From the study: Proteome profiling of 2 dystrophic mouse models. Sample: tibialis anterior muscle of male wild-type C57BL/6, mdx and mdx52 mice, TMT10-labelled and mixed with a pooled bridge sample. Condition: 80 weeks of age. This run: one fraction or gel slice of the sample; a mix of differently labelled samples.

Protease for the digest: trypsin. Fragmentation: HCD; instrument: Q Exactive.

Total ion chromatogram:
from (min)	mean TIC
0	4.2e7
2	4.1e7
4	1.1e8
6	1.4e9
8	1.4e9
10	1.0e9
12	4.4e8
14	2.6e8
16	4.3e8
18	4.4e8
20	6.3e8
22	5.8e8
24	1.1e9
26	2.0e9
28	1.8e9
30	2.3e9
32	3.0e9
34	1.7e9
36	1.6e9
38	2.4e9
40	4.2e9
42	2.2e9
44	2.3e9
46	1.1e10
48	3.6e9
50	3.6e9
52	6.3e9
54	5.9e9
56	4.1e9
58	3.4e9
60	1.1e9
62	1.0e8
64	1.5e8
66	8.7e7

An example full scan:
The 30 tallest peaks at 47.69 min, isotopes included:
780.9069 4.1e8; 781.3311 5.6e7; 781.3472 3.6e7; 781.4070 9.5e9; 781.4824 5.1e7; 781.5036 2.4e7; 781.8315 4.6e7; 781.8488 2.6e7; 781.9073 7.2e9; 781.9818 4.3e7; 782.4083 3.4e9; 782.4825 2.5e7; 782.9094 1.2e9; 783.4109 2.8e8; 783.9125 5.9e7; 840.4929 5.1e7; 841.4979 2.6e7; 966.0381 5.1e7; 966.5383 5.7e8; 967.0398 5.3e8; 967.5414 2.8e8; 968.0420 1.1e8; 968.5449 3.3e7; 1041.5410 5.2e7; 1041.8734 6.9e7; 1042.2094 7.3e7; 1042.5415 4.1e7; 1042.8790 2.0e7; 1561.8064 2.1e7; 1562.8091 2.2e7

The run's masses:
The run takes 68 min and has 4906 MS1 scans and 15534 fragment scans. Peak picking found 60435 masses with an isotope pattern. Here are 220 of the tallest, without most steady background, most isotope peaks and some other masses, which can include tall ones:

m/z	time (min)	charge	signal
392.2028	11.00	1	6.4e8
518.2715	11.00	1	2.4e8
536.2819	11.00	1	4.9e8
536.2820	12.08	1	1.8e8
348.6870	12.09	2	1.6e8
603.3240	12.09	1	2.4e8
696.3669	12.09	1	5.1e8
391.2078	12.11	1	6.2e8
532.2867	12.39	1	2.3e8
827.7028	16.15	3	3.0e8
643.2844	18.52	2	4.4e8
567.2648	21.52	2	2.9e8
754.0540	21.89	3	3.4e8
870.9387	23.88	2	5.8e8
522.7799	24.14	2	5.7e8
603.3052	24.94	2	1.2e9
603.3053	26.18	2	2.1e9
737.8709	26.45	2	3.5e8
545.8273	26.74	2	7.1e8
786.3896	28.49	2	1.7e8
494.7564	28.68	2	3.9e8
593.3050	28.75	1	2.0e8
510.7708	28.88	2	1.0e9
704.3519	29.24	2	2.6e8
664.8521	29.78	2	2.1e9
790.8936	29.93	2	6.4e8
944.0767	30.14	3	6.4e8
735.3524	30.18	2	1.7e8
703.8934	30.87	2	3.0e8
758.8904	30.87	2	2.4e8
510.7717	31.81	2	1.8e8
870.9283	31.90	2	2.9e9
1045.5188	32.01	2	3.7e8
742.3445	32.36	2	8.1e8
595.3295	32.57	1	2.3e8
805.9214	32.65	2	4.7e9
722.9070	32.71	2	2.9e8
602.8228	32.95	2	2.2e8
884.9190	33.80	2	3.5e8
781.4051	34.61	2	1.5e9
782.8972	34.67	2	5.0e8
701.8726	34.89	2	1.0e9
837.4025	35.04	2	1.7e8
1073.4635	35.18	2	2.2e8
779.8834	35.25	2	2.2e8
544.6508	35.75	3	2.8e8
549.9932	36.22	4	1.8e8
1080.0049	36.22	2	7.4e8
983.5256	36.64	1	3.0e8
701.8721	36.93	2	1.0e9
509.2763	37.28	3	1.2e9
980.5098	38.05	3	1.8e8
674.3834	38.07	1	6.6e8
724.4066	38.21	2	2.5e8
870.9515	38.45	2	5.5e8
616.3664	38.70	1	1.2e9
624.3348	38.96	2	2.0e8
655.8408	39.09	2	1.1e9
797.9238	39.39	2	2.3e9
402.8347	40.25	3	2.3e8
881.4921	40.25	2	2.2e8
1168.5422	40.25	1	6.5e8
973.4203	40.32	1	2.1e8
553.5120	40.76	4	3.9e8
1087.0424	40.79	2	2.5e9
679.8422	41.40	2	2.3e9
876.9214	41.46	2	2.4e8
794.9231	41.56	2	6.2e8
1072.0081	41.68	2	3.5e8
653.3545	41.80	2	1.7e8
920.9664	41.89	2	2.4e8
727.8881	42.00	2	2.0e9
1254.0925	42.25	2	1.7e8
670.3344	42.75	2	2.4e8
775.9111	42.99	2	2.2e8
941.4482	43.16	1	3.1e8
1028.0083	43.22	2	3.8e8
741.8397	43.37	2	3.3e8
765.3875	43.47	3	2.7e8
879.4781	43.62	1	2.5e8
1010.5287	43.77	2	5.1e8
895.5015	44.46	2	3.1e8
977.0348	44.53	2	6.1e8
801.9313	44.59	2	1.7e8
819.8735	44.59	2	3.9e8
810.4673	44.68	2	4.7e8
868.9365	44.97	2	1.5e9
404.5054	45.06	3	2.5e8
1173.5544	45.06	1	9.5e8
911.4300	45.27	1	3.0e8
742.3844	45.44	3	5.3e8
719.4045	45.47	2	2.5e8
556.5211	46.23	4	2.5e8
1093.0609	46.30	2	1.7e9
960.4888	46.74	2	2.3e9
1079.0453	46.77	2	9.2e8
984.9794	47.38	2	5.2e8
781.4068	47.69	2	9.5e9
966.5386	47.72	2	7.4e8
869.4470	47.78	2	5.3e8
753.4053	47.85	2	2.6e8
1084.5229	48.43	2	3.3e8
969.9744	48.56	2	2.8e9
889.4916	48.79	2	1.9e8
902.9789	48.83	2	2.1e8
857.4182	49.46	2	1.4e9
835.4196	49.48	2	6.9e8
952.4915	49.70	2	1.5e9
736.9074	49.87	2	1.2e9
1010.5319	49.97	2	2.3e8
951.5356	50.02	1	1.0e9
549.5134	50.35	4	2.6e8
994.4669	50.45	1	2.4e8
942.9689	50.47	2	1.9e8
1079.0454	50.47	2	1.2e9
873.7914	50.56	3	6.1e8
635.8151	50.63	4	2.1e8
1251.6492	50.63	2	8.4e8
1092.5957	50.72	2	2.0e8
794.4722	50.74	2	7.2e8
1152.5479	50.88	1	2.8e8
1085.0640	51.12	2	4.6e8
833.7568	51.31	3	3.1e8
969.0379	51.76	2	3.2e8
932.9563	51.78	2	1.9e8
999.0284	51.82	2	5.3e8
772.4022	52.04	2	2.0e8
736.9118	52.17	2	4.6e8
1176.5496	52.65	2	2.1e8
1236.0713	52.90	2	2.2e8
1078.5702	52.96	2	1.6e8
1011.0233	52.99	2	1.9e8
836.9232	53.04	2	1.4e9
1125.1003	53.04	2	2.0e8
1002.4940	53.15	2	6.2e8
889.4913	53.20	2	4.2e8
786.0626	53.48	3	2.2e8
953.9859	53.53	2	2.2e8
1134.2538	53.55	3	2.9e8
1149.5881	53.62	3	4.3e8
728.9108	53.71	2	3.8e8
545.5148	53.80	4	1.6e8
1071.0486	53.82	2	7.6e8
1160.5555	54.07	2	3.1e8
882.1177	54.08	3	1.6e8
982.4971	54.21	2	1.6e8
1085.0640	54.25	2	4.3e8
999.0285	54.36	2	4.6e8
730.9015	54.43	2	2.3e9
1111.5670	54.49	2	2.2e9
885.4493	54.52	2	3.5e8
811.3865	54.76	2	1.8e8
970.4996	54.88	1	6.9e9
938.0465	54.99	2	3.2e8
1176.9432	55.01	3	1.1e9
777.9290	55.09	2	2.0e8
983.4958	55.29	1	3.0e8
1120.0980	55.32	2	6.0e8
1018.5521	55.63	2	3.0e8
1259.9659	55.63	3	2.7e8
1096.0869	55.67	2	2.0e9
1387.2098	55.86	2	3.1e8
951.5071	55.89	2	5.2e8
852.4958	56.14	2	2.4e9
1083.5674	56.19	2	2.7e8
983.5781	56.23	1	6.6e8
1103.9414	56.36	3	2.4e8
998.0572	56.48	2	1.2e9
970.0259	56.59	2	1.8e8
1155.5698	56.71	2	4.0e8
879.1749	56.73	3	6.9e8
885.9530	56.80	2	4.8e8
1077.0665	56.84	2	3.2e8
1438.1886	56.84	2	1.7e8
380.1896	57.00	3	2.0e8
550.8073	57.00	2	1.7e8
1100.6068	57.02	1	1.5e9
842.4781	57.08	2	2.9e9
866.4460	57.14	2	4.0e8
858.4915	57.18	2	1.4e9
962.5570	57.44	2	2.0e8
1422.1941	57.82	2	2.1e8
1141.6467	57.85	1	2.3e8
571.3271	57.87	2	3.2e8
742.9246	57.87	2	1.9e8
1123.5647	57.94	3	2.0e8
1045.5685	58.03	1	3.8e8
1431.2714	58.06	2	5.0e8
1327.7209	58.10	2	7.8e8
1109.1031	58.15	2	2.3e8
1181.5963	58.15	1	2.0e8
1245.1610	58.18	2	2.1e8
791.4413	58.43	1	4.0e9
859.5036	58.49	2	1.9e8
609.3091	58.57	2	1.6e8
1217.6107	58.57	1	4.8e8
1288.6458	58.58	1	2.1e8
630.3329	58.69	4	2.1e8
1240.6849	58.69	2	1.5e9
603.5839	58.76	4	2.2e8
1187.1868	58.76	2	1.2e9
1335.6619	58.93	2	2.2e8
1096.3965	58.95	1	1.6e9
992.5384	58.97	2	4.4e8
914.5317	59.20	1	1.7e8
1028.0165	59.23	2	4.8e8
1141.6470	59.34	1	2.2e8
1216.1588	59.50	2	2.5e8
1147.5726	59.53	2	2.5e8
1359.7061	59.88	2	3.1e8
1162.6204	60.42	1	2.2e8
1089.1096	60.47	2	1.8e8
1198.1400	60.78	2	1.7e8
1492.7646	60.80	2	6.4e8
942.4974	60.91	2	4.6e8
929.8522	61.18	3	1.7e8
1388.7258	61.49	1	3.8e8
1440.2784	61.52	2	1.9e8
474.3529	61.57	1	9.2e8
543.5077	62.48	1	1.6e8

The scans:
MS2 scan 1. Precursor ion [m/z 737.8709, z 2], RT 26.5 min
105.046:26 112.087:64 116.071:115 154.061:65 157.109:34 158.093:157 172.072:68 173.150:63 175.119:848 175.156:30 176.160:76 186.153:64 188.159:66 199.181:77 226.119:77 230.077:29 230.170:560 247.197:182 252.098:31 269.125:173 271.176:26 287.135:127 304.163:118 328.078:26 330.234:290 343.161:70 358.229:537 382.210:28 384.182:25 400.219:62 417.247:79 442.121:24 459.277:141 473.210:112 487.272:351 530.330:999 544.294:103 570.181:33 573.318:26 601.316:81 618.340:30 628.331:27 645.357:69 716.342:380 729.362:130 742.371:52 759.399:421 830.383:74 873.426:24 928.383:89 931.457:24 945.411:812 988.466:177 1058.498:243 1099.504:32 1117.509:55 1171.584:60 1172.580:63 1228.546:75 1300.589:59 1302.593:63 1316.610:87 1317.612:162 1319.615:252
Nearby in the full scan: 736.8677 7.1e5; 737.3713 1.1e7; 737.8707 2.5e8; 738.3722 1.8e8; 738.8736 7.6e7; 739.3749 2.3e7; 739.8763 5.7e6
Best match: [TMT6plex]-QEGGDNDLIER
ID confidence: 99%
Peak labels: 530.330 = y4 | 175.119 = y1 | 945.411 = b7 | 230.170 = whole tag | 358.229 = b1 | 759.399 = y6 | 716.342 = b5 | 487.272 = b2 | 330.234 = a1 | 1058.498 = b8 | 988.466 = y9 | 158.093 = y1-NH3 | 459.277 = a2 | 729.362 = p-NH3 2+ | 287.135 = y2-NH3 | 304.163 = y2 | 544.294 = b3 | 928.383 = b7-NH3 | 601.316 = b4 | 417.247 = y3 | 830.383 = b6 | 343.161 = NDL internal | 645.357 = y5 | 112.087 = imm R-NH3 | 1172.580 = b9 M+1 | 400.219 = y3-NH3 | 1171.584 = b9 | 1117.509 = y10 | 742.371 = y6-NH3 | 157.109 = y1-H2O | 1099.504 = y10-H2O | 230.077 = DN internal | 628.331 = y5-NH3 | 573.318 = a4 | 931.457 = y8

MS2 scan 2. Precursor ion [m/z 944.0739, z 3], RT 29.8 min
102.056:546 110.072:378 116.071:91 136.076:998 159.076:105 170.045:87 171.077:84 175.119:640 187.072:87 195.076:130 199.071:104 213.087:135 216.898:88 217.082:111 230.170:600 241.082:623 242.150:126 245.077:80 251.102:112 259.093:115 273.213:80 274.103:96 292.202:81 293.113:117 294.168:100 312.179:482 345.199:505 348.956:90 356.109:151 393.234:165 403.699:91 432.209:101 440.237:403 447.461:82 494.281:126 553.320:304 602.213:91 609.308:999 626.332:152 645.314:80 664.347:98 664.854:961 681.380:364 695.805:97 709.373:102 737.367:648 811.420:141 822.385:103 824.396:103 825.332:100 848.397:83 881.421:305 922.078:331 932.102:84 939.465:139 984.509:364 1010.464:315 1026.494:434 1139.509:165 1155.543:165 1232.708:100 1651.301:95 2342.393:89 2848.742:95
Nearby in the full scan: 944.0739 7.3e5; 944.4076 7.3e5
Best match: [TMT6plex]-YTDQSGEEEEDYESEEQLQHR
ID confidence: 99%
Peak labels: 609.308 = b3 | 136.076 = imm Y | 737.367 = b4 | 175.119 = y1 | 241.082 = EE-H2O internal | 230.170 = whole tag | 102.056 = imm E | 312.179 = y2 | 1026.494 = y8 | 440.237 = y3 | 110.072 = imm H | 681.380 = y5 | 1010.464 = b7 | 881.421 = b6 | 553.320 = y4 | 393.234 = b1 | 1139.509 = b8 | 1155.543 = y9 | 939.465 = y7 | 494.281 = b2 | 242.150 = QL internal | 293.113 = YE internal | 259.093 = EE internal | 217.082 = TD internal | 159.076 = GE-CO internal | 199.071 = TD-H2O internal | 824.396 = b5 | 709.373 = a4 | 294.168 = y2-H2O | 664.347 = y5-NH3 | 274.103 = SGE internal | 187.072 = GE internal | 245.077 = ED internal

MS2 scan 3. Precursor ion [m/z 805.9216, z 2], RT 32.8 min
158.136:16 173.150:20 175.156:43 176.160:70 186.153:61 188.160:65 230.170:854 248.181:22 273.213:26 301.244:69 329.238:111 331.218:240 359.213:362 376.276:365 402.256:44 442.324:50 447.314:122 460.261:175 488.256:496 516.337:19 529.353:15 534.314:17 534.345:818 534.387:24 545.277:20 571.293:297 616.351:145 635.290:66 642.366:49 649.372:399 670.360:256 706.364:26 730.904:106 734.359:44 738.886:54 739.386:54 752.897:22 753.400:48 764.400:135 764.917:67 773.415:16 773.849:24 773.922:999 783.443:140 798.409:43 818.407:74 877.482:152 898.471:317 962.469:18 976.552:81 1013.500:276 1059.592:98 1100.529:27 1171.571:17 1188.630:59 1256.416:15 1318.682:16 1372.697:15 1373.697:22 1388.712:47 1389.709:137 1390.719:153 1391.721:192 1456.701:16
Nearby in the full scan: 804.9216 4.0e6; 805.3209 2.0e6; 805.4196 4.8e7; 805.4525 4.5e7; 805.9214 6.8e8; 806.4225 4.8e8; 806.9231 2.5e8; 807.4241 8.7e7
Best match: [TMT6plex]-EEM[Oxidation]VLDDSAK[TMT6plex]
ID confidence: 99%
Peak labels: 773.922 = p-CH4SO 2+ | 230.170 = whole tag | 534.345 = y3 | 488.256 = b2 | 649.372 = y4 | 376.276 = y1 | 359.213 = b1 | 898.471 = b6-CH4SO | 571.293 = b3-CH4SO | 1013.500 = b7-CH4SO | 670.360 = b4-CH4SO | 331.218 = a1 | 460.261 = a2 | 877.482 = y6 | 783.443 = b5-CH4SO | 764.400 = y5 | 447.314 = y2 | 1059.592 = y8-CH4SO | 976.552 = y7 | 635.290 = b3 | 1188.630 = y9-CH4SO | 734.359 = b4 | 1100.529 = b8-CH4SO | 706.364 = a4 | 516.337 = y3-H2O | 962.469 = b6 | 1171.571 = b9-CH4SO

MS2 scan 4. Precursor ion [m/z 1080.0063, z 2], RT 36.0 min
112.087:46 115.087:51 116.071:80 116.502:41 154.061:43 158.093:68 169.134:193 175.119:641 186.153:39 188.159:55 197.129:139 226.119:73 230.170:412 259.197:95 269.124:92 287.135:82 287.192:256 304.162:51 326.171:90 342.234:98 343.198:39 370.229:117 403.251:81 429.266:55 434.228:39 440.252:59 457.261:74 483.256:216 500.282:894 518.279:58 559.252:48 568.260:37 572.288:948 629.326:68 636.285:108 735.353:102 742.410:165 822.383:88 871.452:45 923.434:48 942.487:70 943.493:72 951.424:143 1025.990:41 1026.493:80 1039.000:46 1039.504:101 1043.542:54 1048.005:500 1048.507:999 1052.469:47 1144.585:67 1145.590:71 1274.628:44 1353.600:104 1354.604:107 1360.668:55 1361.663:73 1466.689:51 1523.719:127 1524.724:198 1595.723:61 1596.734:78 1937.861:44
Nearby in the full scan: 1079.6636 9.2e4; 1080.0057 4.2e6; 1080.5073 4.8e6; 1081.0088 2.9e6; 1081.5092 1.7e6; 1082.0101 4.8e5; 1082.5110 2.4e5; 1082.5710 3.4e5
Best match: [TMT6plex]-GM[Oxidation]SDYSETTAEIEPVER
ID confidence: 99%
Peak labels: 1048.507 = p-CH4SO 2+ M+1 | 572.288 = b4-CH4SO | 500.282 = y4 | 175.119 = y1 | 1048.005 = p-CH4SO 2+ | 230.170 = whole tag | 287.192 = b1 | 483.256 = y4-NH3 | 1524.724 = y13 M+1 | 742.410 = y6 | 951.424 = b7-CH4SO | 1523.719 = y13 | 370.229 = b2-CH4SO | 636.285 = b4 | 1354.604 = b11-CH4SO M+1 | 1353.600 = b11-CH4SO | 735.353 = b5-CH4SO | 259.197 = a1 | 326.171 = EPV internal | 822.383 = b6-CH4SO | 287.135 = y2-NH3 | 1596.734 = b13-CH4SO M+1 | 457.261 = b3-CH4SO | 1361.663 = y12 M+1 | 943.493 = y8 M+1 | 1145.590 = y10 M+1 | 942.487 = y8 | 629.326 = y5 | 158.093 = y1-NH3 | 1144.585 = y10 | 1595.723 = b13-CH4SO | 1360.668 = y12 | 1043.542 = y9 | 304.162 = y2 | 1466.689 = b12-CH4SO | 1052.469 = b8-CH4SO | 112.087 = imm R-NH3 | 871.452 = y7 | 434.228 = b2

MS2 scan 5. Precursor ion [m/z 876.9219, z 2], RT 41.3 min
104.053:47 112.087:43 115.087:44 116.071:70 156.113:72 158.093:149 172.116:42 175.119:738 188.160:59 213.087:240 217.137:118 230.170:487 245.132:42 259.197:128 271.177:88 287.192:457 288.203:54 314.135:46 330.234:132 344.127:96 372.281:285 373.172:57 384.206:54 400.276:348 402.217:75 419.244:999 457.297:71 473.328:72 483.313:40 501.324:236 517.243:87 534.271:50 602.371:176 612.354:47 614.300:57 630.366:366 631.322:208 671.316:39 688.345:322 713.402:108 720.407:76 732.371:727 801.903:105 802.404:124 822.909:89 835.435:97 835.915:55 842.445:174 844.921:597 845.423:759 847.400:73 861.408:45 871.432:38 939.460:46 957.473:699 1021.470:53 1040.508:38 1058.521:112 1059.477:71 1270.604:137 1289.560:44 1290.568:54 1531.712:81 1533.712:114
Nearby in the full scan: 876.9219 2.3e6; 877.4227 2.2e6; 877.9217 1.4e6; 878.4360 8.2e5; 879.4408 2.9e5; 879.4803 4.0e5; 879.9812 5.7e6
Best match: [TMT6plex]-GLTEM[Oxidation]EDTPDMLR
ID confidence: 99%
Peak labels: 419.244 = y3 | 845.423 = p-CH4SO 2+ M+1 | 175.119 = y1 | 732.371 = y6 | 957.473 = b7-CH4SO | 844.921 = p-CH4SO 2+ | 230.170 = whole tag | 287.192 = b1 | 630.366 = b4 | 400.276 = b2 | 372.281 = a2 | 213.087 = PD internal | 501.324 = b3 | 631.322 = y5 | 602.371 = a4 | 842.445 = b6-CH4SO | 158.093 = y1-NH3 | 1270.604 = b10-CH4SO | 259.197 = a1 | 217.137 = ML-CO internal | 1058.521 = b8-CH4SO | 713.402 = b5-CH4SO | 344.127 = PDM internal | 271.177 = y2-NH3 | 517.243 = y4-NH3 | 402.217 = y3-NH3 | 847.400 = y7 | 473.328 = a3 | 1059.477 = y9-CH4SO | 614.300 = y5-NH3 | 1290.568 = y11-CH4SO M+1 | 288.203 = y2 | 1021.470 = b7 | 534.271 = y4 | 104.053 = imm M | 612.354 = b4-H2O | 314.135 = DTP internal | 1289.560 = y11-CH4SO | 112.087 = imm R-NH3 | 245.132 = ML internal | 483.313 = b3-H2O

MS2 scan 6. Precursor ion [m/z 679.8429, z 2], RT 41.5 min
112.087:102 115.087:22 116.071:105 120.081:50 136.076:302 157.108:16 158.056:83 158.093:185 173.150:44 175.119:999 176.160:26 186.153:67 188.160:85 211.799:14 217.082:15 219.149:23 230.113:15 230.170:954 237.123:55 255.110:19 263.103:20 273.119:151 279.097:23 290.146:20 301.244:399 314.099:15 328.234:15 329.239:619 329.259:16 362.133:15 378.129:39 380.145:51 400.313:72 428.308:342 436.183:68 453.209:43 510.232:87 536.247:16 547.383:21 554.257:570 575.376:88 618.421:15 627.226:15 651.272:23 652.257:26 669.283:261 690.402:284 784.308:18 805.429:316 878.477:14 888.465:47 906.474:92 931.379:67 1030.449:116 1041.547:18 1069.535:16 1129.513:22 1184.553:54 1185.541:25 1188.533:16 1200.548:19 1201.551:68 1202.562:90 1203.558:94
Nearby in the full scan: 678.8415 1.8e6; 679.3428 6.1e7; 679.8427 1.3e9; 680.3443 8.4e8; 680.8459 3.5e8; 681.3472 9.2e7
Best match: [TMT6plex]-VVFDDTYDR
ID confidence: 99%
Peak labels: 175.119 = y1 | 230.170 = whole tag | 329.239 = b1 | 554.257 = y4 | 301.244 = a1 | 428.308 = b2 | 805.429 = b5 | 136.076 = imm Y | 690.402 = b4 | 669.283 = y5 | 158.093 = y1-NH3 | 273.119 = y2-NH3 | 1030.449 = y8 | 112.087 = imm R-NH3 | 906.474 = b6 | 575.376 = b3 | 400.313 = a2 | 436.183 = y3-NH3 | 931.379 = y7 | 380.145 = DTY internal | 120.081 = imm F | 888.465 = b6-H2O | 453.209 = y3 | 378.129 = FDD internal | 652.257 = y5-NH3 | 651.272 = y5-H2O | 279.097 = YD internal | 547.383 = a3 | 290.146 = y2 | 263.103 = FD internal | 1041.547 = a7 | 784.308 = y6 | 1069.535 = b7 | 157.108 = y1-H2O | 536.247 = y4-H2O | 362.133 = DTY-H2O internal | 217.082 = DT internal | 878.477 = a6

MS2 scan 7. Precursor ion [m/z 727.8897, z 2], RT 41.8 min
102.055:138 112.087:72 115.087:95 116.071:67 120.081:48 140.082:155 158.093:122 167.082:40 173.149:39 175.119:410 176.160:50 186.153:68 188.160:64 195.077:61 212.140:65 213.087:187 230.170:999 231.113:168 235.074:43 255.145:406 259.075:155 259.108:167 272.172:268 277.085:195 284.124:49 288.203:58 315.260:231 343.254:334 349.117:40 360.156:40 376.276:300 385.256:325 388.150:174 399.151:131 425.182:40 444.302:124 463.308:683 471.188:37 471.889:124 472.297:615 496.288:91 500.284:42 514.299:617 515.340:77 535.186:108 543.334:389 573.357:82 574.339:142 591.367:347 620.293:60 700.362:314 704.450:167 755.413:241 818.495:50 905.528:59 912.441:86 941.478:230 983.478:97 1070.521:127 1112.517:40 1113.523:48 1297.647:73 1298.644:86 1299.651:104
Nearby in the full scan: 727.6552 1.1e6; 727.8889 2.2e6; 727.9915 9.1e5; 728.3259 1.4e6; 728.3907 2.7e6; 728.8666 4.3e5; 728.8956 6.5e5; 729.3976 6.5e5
Best match: [TMT6plex]-LEAPDADELPR
ID confidence: 99%
Peak labels: 230.170 = whole tag | 514.299 = y4 | 472.297 = b2 | 175.119 = y1 | 255.145 = y2-NH3 | 543.334 = b3 | 343.254 = b1 | 385.256 = y3 | 700.362 = y6 | 272.172 = y2 | 755.413 = b5 | 315.260 = a1 | 941.478 = b7 | 213.087 = PD internal | 102.055 = imm E | 399.151 = PDAD internal | 1070.521 = b8 | 444.302 = a2 | 158.093 = y1-NH3 | 983.478 = y9 | 496.288 = y4-H2O | 912.441 = y8 | 515.340 = a3 | 112.087 = imm R-NH3 | 284.124 = APD internal | 1113.523 = y10 M+1 | 1112.517 = y10

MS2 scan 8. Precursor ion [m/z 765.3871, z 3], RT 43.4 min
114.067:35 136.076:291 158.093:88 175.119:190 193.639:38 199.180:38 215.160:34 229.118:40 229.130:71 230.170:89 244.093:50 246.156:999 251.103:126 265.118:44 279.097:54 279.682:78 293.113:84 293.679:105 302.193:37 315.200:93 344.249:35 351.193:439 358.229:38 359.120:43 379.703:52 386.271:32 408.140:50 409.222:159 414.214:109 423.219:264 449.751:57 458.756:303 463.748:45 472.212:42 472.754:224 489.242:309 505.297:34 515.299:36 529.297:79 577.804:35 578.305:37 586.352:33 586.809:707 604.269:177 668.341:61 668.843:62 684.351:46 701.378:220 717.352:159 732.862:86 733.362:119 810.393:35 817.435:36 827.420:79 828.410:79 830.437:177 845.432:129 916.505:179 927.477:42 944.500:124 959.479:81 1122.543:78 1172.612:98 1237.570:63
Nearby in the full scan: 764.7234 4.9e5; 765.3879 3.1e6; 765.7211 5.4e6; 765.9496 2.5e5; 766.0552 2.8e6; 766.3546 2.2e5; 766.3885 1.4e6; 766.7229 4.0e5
Best match: [TMT6plex]-RAEDGSVIDYELIDQDAR
ID confidence: 99%
Peak labels: 246.156 = y2 | 586.809 = b9 2+ | 351.193 = b4 2+ | 489.242 = y4 | 136.076 = imm Y | 423.219 = b6 2+ | 472.754 = b7 2+ | 701.378 = b4 | 175.119 = y1 | 916.505 = a7 | 604.269 = y5 | 830.437 = y7 | 717.352 = y6 | 845.432 = b6 | 251.103 = DY-CO internal | 944.500 = b7 | 733.362 = b11 2+ M+1 | 414.214 = b6-H2O 2+ | 293.679 = b3 2+ | 1172.612 = b9 | 230.170 = whole tag | 158.093 = y1-NH3 | 732.862 = b11 2+ | 293.113 = YE internal | 959.479 = y8 | 828.410 = b6-NH3 | 827.420 = b6-H2O | 529.297 = b8 2+ | 1122.543 = y9 | 229.130 = y2-NH3 | 1237.570 = y10 | 668.843 = b10 2+ M+1 | 668.341 = b10 2+ | 279.097 = DY internal | 379.703 = b5 2+ | 408.140 = DYE internal | 244.093 = DQ internal | 684.351 = b4-NH3 | 463.748 = b7-H2O 2+ | 265.118 = YE-CO internal | 359.120 = DQD internal | 472.212 = y4-NH3 | 927.477 = b7-NH3 | 229.118 = ID internal | 193.639 = b1 2+ | 578.305 = b9-H2O 2+ M+1 | 817.435 = a6 | 577.804 = b9-H2O 2+ | 586.352 = b3 | 386.271 = b1

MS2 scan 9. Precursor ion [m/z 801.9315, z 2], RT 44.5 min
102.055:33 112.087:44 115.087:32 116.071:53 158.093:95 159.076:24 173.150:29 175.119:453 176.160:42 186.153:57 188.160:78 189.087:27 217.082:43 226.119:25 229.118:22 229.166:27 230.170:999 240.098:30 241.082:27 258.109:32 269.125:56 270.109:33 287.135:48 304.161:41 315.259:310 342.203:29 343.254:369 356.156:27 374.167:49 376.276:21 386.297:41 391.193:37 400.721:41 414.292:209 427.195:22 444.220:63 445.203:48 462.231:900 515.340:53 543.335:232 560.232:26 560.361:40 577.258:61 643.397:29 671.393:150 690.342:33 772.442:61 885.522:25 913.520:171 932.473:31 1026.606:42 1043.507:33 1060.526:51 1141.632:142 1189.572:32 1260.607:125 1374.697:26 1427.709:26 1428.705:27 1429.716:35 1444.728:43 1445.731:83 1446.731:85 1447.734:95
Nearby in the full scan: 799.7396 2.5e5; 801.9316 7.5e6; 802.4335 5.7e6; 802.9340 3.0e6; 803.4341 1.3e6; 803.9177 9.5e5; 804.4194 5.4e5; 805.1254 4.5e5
Best match: [TMT6plex]-IAEQELLDASER
ID confidence: 99%
Peak labels: 230.170 = whole tag | 462.231 = y4 | 175.119 = y1 | 343.254 = b1 | 315.259 = a1 | 543.335 = b3 | 414.292 = b2 | 913.520 = b6 | 671.393 = b4 | 1141.632 = b8 | 1260.607 = y11 | 158.093 = y1-NH3 | 444.220 = y4-H2O | 577.258 = y5 | 515.340 = a3 | 1060.526 = y9 | 374.167 = y3-NH3 | 445.203 = y4-NH3 | 287.135 = y2-NH3 | 112.087 = imm R-NH3 | 217.082 = SE internal | 1026.606 = b7 | 304.161 = y2 | 386.297 = a2 | 391.193 = y3 | 102.055 = imm E | 690.342 = y6 | 1043.507 = y9-NH3 | 1189.572 = y10 | 258.109 = EQ internal | 932.473 = y8 | 240.098 = EQ-H2O internal | 643.397 = a4 | 342.203 = LLD internal | 189.087 = SE-CO internal | 560.232 = y5-NH3 | 885.522 = a6 | 159.076 = AS internal | 229.118 = LD internal

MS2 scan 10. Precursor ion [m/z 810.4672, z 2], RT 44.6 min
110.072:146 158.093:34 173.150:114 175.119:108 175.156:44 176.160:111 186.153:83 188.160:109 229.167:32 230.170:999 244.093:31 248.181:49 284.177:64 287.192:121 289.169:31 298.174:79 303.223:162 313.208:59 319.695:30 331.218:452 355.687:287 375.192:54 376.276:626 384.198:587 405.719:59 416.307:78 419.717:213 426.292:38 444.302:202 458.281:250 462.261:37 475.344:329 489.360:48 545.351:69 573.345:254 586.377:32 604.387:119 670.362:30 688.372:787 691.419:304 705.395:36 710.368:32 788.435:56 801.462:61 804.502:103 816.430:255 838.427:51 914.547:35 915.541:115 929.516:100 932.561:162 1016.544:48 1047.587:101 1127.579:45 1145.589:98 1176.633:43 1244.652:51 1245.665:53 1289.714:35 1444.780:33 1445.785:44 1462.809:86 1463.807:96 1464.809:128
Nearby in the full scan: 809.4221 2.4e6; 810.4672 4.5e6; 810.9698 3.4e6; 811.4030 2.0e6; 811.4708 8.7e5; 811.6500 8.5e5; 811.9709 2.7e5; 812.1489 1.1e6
Best match: [TMT6plex]-TLEDQLSEVK[TMT6plex]
ID confidence: 99%
Peak labels: 230.170 = whole tag | 688.372 = b4 | 376.276 = y1 | 331.218 = b1 | 475.344 = y2 | 691.419 = y4 | 816.430 = b5 | 573.345 = b3 | 444.302 = b2 | 303.223 = a1 | 932.561 = y6 | 604.387 = y3 | 915.541 = y6-NH3 | 804.502 = y5 | 1047.587 = y7 | 929.516 = b6 | 1145.589 = b8 | 416.307 = a2 | 545.351 = a3 | 801.462 = p-H2O 2+ | 788.435 = a5 | 1245.665 = b9 M+1 | 1244.652 = b9 | 1016.544 = b7 | 1127.579 = b8-H2O | 1176.633 = y8 | 426.292 = b2-H2O | 1289.714 = y9 | 914.547 = y6-H2O | 586.377 = y3-H2O | 244.093 = DQ internal | 670.362 = b4-H2O

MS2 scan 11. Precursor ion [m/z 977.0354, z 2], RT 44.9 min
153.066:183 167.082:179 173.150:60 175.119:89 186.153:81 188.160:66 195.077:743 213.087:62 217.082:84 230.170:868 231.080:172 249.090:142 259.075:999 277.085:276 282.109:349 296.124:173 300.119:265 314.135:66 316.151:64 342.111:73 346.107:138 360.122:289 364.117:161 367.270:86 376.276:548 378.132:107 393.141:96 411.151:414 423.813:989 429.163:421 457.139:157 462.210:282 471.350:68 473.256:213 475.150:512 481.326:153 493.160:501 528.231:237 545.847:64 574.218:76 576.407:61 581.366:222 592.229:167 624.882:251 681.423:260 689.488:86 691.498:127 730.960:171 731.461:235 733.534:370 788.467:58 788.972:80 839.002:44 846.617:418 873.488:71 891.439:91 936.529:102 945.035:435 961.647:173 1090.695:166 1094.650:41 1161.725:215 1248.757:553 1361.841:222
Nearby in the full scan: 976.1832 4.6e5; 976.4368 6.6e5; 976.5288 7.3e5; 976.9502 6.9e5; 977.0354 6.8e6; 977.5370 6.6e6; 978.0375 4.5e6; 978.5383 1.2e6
Best match: [Acetyl]-SM[Oxidation]TDVLSAEDIK[TMT6plex]K[TMT6plex]
ID confidence: 99%
Peak labels: 259.075 = b2-H2O | 230.170 = whole tag | 1248.757 = y7 | 376.276 = y1 | 475.150 = b4-H2O | 493.160 = b4 | 945.035 = p-CH4SO 2+ | 429.163 = b4-CH4SO | 846.617 = y3 | 733.534 = y2 | 360.122 = b3-H2O | 277.085 = b2 | 681.423 = y8 2+ | 624.882 = y7 2+ | 528.231 = b5-CH4SO | 731.461 = y9 2+ M+1 | 581.366 = y6 2+ | 1361.841 = y8 | 1161.725 = y6 | 961.647 = y4 | 730.960 = y9 2+ | 592.229 = b5 | 1090.695 = y5 | 364.117 = M[Oxidation]TD internal | 249.090 = a2 | 346.107 = M[Oxidation]TD-H2O internal | 378.132 = b3 | 217.082 = TD internal | 788.972 = y10 2+ M+1 | 574.218 = b5-H2O | 471.350 = IK[TMT6plex] internal | 314.135 = b3-CH4SO | 316.151 = TDV internal | 213.087 = b2-CH4SO | 788.467 = y10 2+ | 839.002 = y11 2+

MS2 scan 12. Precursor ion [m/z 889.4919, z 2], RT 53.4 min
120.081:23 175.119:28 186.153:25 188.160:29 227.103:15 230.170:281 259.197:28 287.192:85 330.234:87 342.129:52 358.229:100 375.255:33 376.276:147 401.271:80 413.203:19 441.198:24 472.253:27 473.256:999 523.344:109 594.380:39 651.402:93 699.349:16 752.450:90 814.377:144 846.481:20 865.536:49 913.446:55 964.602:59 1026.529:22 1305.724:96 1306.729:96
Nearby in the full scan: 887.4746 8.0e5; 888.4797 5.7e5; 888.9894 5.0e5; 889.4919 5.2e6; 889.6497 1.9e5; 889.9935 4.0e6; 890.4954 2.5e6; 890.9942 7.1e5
Best match: [TMT6plex]-GADPEDVITGAFK[TMT6plex]
ID confidence: 99%
Peak labels: 473.256 = b3 | 230.170 = whole tag | 376.276 = y1 | 814.377 = b6 | 523.344 = y2 | 358.229 = b2 | 1306.729 = y10 M+1 | 1305.724 = y10 | 651.402 = y4 | 752.450 = y5 | 330.234 = a2 | 287.192 = b1 | 964.602 = y7 | 913.446 = b7 | 342.129 = DPE internal | 865.536 = y6 | 594.380 = y3 | 259.197 = a1 | 441.198 = PEDV internal | 120.081 = imm F | 1026.529 = b8 | 699.349 = b5 | 227.103 = PE internal

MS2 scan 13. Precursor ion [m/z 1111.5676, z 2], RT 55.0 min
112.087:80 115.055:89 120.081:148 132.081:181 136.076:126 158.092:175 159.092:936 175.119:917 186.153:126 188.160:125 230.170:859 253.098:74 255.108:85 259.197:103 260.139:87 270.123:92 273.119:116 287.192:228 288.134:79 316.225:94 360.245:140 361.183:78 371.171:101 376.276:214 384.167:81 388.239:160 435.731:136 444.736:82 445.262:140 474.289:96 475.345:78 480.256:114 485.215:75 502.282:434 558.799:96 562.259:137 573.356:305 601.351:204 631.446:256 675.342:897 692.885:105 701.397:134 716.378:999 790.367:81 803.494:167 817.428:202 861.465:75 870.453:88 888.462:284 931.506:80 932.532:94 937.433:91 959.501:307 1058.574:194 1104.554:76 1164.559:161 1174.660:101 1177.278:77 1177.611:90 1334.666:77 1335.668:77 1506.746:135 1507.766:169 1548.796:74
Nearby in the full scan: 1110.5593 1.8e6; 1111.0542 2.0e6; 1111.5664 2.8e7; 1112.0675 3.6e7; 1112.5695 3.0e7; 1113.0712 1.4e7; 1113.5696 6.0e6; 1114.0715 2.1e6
Best match: [TMT6plex]-GTGGVDTAAVGAVFDISNADR
ID confidence: 99%
Peak labels: 716.378 = b6 | 175.119 = y1 | 675.342 = y6 | 230.170 = whole tag | 502.282 = b4 | 959.501 = b9 | 573.356 = a5 | 888.462 = b8 | 287.192 = b1 | 601.351 = b5 | 817.428 = b7 | 1058.574 = b10 | 158.092 = y1-NH3 | 1164.559 = y11 | 388.239 = b2 | 120.081 = imm F | 360.245 = a2 | 445.262 = b3 | 562.259 = y5 | 1506.746 = y15 | 273.119 = y2-NH3 | 259.197 = a1 | 474.289 = a4 | 937.433 = y8 | 870.453 = b8-H2O | 790.367 = y7 | 112.087 = imm R-NH3 | 931.506 = a9 | 361.183 = y3 | 1335.668 = y13 M+1 | 1334.666 = y13

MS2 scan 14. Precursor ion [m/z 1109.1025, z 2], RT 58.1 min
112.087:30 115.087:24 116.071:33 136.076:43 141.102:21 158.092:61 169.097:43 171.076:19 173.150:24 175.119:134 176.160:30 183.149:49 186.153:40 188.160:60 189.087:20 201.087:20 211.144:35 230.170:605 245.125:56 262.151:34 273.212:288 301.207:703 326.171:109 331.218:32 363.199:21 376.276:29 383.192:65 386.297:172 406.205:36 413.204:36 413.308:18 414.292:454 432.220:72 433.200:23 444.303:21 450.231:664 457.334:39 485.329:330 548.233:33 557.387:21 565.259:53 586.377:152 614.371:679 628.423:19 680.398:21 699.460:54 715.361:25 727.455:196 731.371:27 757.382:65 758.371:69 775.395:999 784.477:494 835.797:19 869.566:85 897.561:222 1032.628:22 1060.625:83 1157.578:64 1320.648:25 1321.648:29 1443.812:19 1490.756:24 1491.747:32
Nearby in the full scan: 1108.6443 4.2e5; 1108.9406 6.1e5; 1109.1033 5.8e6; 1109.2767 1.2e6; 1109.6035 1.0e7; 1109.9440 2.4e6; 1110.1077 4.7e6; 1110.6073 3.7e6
Best match: [TMT6plex]-AIAELGIYPAVDPLDSTSR
ID confidence: 99%
Peak labels: 775.395 = y7 | 301.207 = b1 | 614.371 = b4 | 450.231 = y4 | 230.170 = whole tag | 784.477 = b6 | 414.292 = b2 | 485.329 = b3 | 273.212 = a1 | 897.561 = b7 | 727.455 = b5 | 386.297 = a2 | 586.377 = a4 | 175.119 = y1 | 326.171 = DPL internal | 869.566 = a7 | 1060.625 = b8 | 432.220 = y4-H2O | 758.371 = y7-NH3 | 757.382 = y7-H2O | 383.192 = PAVD internal | 1157.578 = y11 | 158.092 = y1-NH3 | 245.125 = y2-NH3 | 699.460 = a5 | 565.259 = y5 | 183.149 = PL-CO internal | 169.097 = PA internal | 136.076 = imm Y | 457.334 = a3 | 413.204 = PLDS internal | 211.144 = PL internal | 262.151 = y2 | 548.233 = y5-NH3 | 112.087 = imm R-NH3 | 1321.648 = y12 M+1 | 1320.648 = y12 | 1490.756 = y14 | 433.200 = y4-NH3 | 1032.628 = a8 | 363.199 = y3 | 141.102 = PA-CO internal | 189.087 = ST internal | 201.087 = AE internal | 171.076 = ST-H2O internal

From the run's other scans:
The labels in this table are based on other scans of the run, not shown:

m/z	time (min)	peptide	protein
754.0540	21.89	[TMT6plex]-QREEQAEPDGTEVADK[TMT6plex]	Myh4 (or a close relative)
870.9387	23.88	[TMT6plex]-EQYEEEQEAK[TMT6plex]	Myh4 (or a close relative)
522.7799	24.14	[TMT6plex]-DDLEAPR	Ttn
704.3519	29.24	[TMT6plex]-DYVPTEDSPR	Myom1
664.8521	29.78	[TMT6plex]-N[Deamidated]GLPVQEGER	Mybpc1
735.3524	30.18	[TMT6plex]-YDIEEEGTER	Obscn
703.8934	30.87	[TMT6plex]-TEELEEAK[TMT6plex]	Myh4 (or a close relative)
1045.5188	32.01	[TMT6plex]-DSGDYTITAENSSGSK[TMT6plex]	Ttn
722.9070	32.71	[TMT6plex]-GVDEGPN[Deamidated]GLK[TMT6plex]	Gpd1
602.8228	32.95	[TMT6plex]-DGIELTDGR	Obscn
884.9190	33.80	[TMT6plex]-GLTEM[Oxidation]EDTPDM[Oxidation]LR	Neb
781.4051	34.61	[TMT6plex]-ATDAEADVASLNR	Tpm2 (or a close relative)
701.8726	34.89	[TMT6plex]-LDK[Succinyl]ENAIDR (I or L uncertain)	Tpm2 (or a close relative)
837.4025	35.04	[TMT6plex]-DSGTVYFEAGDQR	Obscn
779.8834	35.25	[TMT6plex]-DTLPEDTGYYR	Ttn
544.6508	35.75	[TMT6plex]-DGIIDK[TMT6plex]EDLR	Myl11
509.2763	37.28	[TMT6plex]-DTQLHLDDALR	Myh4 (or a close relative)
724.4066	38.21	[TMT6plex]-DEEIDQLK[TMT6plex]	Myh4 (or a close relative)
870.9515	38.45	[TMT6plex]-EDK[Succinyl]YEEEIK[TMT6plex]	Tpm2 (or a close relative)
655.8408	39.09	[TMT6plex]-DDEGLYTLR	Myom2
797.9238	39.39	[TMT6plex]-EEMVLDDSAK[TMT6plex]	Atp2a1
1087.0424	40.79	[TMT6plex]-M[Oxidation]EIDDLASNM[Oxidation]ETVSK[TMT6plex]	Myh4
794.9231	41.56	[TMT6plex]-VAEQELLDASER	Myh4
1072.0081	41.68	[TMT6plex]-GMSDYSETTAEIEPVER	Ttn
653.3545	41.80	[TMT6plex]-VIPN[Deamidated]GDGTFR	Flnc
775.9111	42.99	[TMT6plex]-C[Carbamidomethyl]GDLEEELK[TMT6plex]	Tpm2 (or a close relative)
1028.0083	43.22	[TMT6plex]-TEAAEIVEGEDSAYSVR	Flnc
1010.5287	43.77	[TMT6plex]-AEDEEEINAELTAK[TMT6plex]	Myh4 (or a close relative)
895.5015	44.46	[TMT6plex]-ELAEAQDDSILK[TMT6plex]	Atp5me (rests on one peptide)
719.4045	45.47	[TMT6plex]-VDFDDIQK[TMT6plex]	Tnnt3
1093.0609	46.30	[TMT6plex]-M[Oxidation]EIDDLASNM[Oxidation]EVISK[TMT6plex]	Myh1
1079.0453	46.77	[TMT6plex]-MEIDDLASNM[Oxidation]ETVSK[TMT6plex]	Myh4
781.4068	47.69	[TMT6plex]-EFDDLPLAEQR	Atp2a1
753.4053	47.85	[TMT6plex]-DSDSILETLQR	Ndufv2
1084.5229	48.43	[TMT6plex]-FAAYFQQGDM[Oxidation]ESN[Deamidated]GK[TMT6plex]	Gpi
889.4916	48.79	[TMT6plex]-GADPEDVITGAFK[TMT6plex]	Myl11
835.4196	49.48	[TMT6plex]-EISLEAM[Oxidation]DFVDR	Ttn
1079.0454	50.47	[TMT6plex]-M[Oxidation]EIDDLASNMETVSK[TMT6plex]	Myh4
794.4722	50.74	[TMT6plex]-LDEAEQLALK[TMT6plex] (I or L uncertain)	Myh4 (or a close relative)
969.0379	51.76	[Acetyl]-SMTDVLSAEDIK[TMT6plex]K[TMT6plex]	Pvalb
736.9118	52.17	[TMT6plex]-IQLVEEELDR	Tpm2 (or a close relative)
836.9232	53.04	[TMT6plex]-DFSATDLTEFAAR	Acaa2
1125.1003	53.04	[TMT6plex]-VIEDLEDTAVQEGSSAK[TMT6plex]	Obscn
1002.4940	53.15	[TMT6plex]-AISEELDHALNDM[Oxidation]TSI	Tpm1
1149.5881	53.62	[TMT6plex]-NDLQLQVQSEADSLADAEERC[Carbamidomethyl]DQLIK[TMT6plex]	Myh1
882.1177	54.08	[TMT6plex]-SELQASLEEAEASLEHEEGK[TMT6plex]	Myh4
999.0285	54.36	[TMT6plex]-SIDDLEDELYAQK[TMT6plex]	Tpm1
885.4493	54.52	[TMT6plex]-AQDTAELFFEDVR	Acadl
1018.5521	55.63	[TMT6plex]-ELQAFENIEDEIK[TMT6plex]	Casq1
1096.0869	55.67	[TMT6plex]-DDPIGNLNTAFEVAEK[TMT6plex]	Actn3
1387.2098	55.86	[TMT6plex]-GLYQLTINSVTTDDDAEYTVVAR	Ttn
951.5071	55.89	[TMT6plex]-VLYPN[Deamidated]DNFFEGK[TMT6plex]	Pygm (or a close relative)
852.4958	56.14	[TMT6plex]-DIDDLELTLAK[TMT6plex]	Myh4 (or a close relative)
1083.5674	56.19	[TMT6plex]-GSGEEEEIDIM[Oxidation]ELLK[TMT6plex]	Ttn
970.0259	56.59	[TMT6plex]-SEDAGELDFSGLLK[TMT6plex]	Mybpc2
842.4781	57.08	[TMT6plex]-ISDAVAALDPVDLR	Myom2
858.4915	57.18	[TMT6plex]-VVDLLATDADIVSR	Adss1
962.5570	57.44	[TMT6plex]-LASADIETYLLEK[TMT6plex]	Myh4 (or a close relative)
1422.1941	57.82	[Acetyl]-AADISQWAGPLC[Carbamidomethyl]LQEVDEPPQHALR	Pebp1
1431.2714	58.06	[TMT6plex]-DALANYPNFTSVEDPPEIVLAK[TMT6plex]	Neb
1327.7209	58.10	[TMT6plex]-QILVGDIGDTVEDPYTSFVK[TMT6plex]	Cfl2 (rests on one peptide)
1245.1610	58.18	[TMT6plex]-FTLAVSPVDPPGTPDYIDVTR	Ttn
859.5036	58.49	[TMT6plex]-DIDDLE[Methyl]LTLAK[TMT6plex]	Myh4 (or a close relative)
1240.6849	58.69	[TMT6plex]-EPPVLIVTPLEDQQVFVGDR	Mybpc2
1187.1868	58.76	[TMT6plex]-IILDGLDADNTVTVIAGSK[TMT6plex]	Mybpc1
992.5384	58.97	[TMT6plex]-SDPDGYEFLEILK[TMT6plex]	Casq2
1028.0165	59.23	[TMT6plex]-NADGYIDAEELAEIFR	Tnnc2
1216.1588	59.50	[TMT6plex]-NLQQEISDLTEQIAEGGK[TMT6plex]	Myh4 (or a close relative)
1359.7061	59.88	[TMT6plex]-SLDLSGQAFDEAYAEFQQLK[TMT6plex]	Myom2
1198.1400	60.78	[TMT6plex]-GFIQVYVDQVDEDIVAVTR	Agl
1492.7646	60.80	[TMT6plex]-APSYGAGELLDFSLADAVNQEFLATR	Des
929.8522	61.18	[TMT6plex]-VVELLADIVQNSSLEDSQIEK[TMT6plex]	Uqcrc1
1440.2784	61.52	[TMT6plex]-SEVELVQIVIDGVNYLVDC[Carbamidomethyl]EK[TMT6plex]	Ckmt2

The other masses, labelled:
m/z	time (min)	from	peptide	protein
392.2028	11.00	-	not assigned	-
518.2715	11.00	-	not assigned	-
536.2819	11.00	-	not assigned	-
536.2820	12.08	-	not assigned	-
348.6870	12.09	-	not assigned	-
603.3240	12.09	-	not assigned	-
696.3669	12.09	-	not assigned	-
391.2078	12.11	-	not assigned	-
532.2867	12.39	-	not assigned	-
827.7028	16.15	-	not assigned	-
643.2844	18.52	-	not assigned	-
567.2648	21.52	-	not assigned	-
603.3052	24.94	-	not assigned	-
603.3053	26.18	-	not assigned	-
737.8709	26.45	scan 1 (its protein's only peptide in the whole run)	[TMT6plex]-QEGGDNDLIER	Adsl (rests on one peptide)
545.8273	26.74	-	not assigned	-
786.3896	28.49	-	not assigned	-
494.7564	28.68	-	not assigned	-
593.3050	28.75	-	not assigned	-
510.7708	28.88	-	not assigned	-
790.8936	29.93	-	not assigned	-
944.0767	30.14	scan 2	[TMT6plex]-YTDQSGEEEEDYESEEQLQHR	Coq9
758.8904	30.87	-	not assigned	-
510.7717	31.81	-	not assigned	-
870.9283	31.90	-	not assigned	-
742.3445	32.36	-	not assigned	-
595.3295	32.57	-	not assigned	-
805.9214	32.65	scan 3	[TMT6plex]-EEM[Oxidation]VLDDSAK[TMT6plex]	Atp2a1
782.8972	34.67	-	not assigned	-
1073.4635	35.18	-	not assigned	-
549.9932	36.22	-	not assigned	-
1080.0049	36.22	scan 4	[TMT6plex]-GM[Oxidation]SDYSETTAEIEPVER	Ttn
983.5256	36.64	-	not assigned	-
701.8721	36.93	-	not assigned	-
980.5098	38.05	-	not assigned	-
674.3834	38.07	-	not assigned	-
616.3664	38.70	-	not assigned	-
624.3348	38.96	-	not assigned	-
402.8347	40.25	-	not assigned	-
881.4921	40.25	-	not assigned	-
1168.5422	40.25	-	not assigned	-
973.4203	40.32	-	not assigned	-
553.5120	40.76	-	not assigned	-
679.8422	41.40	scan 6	[TMT6plex]-VVFDDTYDR	Ca3
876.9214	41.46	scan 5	[TMT6plex]-GLTEM[Oxidation]EDTPDMLR	Neb
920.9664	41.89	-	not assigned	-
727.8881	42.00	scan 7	[TMT6plex]-LEAPDADELPR	Aco2
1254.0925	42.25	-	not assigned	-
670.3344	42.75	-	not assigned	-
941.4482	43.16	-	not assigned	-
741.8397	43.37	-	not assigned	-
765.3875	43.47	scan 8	[TMT6plex]-RAEDGSVIDYELIDQDAR	Anxa2
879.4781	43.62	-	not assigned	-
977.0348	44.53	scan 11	[Acetyl]-SM[Oxidation]TDVLSAEDIK[TMT6plex]K[TMT6plex]	Pvalb
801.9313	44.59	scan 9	[TMT6plex]-IAEQELLDASER	Myh1 (or a close relative)
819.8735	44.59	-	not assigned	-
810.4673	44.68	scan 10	[TMT6plex]-TLEDQLSEVK[TMT6plex]	Myh4
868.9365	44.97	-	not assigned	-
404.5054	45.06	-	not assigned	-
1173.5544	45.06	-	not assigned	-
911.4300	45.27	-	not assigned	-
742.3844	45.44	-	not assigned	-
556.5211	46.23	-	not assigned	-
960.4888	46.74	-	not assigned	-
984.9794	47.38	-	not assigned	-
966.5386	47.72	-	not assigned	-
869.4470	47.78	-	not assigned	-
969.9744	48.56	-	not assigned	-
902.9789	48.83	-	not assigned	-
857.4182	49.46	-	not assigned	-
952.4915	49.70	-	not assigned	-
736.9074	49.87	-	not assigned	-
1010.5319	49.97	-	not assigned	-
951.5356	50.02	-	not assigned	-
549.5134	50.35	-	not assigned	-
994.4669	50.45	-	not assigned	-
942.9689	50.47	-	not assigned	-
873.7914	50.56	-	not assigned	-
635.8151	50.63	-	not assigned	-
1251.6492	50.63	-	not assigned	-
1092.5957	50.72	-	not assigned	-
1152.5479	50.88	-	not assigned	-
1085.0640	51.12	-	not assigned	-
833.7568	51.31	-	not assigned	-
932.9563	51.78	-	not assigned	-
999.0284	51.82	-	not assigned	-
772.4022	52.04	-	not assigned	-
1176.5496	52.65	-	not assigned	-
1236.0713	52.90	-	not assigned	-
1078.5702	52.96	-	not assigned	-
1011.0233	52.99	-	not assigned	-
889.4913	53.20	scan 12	[TMT6plex]-GADPEDVITGAFK[TMT6plex]	Myl11
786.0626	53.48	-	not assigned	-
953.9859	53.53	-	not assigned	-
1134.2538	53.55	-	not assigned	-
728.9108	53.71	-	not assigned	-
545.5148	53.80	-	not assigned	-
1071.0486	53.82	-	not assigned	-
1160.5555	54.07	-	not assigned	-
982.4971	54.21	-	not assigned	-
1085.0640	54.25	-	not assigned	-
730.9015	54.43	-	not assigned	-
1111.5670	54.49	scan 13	[TMT6plex]-GTGGVDTAAVGAVFDISNADR	Ckm
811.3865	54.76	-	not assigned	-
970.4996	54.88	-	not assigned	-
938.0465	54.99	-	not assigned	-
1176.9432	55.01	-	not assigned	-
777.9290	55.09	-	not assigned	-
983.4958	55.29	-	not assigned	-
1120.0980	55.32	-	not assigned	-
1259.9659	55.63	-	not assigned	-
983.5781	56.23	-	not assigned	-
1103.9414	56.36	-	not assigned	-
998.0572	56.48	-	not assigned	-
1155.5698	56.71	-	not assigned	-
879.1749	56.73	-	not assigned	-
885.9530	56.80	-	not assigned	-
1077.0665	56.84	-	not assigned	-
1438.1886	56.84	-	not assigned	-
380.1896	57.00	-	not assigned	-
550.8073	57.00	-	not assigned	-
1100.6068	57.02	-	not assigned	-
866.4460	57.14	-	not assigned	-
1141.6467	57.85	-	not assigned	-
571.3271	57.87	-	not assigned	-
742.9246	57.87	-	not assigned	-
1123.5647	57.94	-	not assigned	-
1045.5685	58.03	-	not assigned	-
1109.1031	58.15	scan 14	[TMT6plex]-AIAELGIYPAVDPLDSTSR	Atp5f1b
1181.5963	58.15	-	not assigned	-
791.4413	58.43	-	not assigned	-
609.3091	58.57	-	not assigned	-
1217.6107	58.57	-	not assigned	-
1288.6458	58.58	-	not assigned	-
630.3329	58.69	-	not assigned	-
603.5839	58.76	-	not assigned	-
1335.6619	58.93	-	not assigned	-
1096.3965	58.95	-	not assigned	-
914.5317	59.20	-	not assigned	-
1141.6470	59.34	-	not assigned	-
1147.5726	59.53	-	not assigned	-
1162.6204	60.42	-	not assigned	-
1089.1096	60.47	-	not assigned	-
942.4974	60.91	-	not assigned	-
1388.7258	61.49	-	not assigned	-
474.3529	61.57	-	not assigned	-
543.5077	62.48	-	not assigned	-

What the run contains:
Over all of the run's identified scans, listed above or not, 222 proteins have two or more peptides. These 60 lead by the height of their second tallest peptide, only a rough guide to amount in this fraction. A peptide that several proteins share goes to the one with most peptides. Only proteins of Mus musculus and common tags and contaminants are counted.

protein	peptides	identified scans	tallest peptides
Sarcoplasmic/endoplasmic reticulum calcium ATPase 1 (Atp2a1, Q8R429)	25	70	9.5e9 4.7e9 2.0e8
Myosin-4 (Myh4, Q5SX39)	84	185	5.1e9 2.5e9 2.4e9
Myosin-binding protein C, slow-type (Mybpc1, Q6P6L5)	19	32	2.1e9 1.2e9 1.3e8
Myomesin 2 (Myom2, Q14BI5)	14	25	2.9e9 1.1e9 3.1e8
Tropomyosin beta chain (Tpm2, P58774)	16	32	1.5e9 1.0e9 5.5e8
Actin, alpha skeletal muscle (Acta1, P68134)	19	49	1.8e9 9.7e8 3.3e8
Titin (Ttn, A2ASS6)	219	288	7.4e8 6.9e8 5.7e8
Tropomyosin alpha-1 chain (Tpm1, P58771)	13	19	6.2e8 4.6e8 1.1e8
Myosin-1 (Myh1, Q5SX40)	18	32	1.7e9 4.3e8 1.7e8
Nebulin (Neb, A0A571BF58)	35	47	5.0e8 3.5e8 1.5e8
Myosin regulatory light chain 11 (Myl11, P97457)	13	35	4.2e8 2.8e8 2.1e8
Creatine kinase M-type (Ckm, P07310)	9	21	2.2e9 2.1e8 4.7e7
Obscurin (Obscn, A2AAJ9)	16	21	2.2e8 2.0e8 1.7e8
Myosin-binding protein C, fast-type (Mybpc2, Q5XKE0)	19	27	1.5e9 1.8e8 4.5e7
Filamin-C (Flnc, Q8VHX6)	16	20	3.8e8 1.7e8 3.1e7
Troponin C, skeletal muscle (Tnnc2, P20801)	8	18	4.8e8 1.5e8 1.2e8
Glycogen phosphorylase, muscle form (Pygm, Q9WUB3)	12	13	5.2e8 1.2e8 6.1e7
Parvalbumin alpha (Pvalb, P32848)	5	12	6.1e8 1.2e8 3.2e7
Calsequestrin-1 (Casq1, O09165)	14	17	3.0e8 1.1e8 6.8e7
Fructose-bisphosphate aldolase A (Aldoa, P05064)	8	14	2.3e8 1.1e8 7.2e7
ATP synthase F(1) complex catalytic subunit beta, mitochondrial (Atp5f1b, P56480)	4	7	2.3e8 1.1e8 4.0e7
Alpha-actinin-3 (Actn3, O88990)	21	28	2.0e9 8.8e7 4.6e7
Desmin (Des, P31001)	12	21	6.4e8 7.4e7 6.5e7
Phosphoglucomutase-1 (Pgm1, Q9D0F9)	7	12	9.8e7 7.4e7 2.2e7
ATP synthase F(1) complex subunit alpha, mitochondrial (Atp5f1a, Q03265)	8	17	1.4e8 6.6e7 4.6e7
Myomesin-1 (Myom1, Q62234)	12	15	2.6e8 6.4e7 3.2e7
Pyruvate kinase PKM (Pkm, P52480)	12	17	8.4e7 6.0e7 4.3e7
Alpha-actinin-2 (Actn2, Q9JI91)	13	20	9.4e7 5.4e7 4.8e7
Creatine kinase S-type, mitochondrial (Ckmt2, Q6P8J7)	7	11	1.9e8 5.3e7 1.8e7
Adenylate kinase isoenzyme 1 (Ak1, Q9R0Y5)	3	6	1.4e8 5.1e7 3.6e7
Albumin (Alb, P07724)	8	13	5.7e7 5.0e7 2.1e7
Transitional endoplasmic reticulum ATPase (Vcp, Q01853)	6	6	5.6e8 4.1e7 1.3e7
Aconitate hydratase, mitochondrial (Aco2, Q99KI0)	8	12	2.0e9 3.8e7 5.0e6
NADH dehydrogenase [ubiquinone] flavoprotein 2, mitochondrial (Ndufv2, Q9D6J6)	2	2	2.6e8 3.8e7
Annexin A2 (Anxa2, P07356)	2	5	2.7e8 3.7e7
Serotransferrin (Tf, Q921I1)	5	5	9.1e7 3.6e7 4.4e6
Beta-enolase (Eno3, P21550)	6	9	1.1e8 3.3e7 2.8e7
Myosin light chain 1/3, skeletal muscle isoform (Myl1, P05977)	10	15	8.6e7 3.2e7 1.8e7
Hemoglobin subunit beta-1 (Hbb-b1, P02088)	2	6	6.8e7 3.2e7
Ras-related protein Rap-1A (Rap1a, P62835) (or a close relative)	2	3	1.1e8 2.8e7
Glucose-6-phosphate isomerase (Gpi, P06745)	5	8	3.3e8 2.7e7 5.1e6
Glutathione S-transferase Mu 1 (Gstm1, P10649)	3	6	3.1e7 2.7e7 3.7e6
Phosphoglycerate mutase 2 (Pgam2, O70250)	2	4	4.2e7 2.4e7
Cytochrome b-c1 complex subunit 1, mitochondrial (Uqcrc1, Q9CZ13)	2	4	1.7e8 2.4e7
Dolichyl-diphosphooligosaccharide--protein glycosyltransferase 48 kDa subunit (Ddost, O54734)	2	4	2.3e7 2.3e7
Plectin (Plec, Q9QXS1)	14	14	5.1e7 2.2e7 1.4e7
Troponin T, fast skeletal muscle (Tnnt3, Q9QZ47)	6	9	2.5e8 1.9e7 1.9e7
AHNAK nucleoprotein (Ahnak, E9Q616)	5	8	4.1e7 1.8e7 6.5e6
Non-selective voltage-gated ion channel VDAC1 (Vdac1, Q60932)	6	7	2.7e7 1.8e7 1.4e7
Troponin I, fast skeletal muscle (Tnni2, P13412)	5	7	5.7e7 1.7e7 3.9e6
Sarcalumenin (Srl, Q7TQ48)	8	10	2.2e7 1.5e7 9.6e6
Phosphatidylethanolamine-binding protein 1 (Pebp1, P70296)	3	4	2.1e8 1.5e7 5.5e6
L-lactate dehydrogenase A chain (Ldha, P06151)	4	7	6.1e7 1.4e7 6.6e6
Isocitrate dehydrogenase [NAD] subunit alpha, mitochondrial (Idh3a, Q9D6R2)	3	4	4.6e7 1.4e7 5.6e6
Elongation factor Tu, mitochondrial (Tufm, Q8BFR5)	2	2	2.0e8 1.4e7
Prelamin-A/C (Lmna, P48678)	6	6	2.5e7 1.3e7 3.1e6
PDZ and LIM domain protein 3 (Pdlim3, A0A1B0GSX6)	2	2	1.5e7 1.3e7
Ryanodine receptor 1 (Ryr1, E9PZQ0)	12	13	1.3e7 1.2e7 1.0e7
Keratin, type II cytoskeletal 1 (KRT1, P04264, Homo sapiens), a common contaminant	6	9	1.9e7 1.2e7 2.8e6
Long-chain specific acyl-CoA dehydrogenase, mitochondrial (Acadl, P51174)	2	2	3.5e8 1.2e7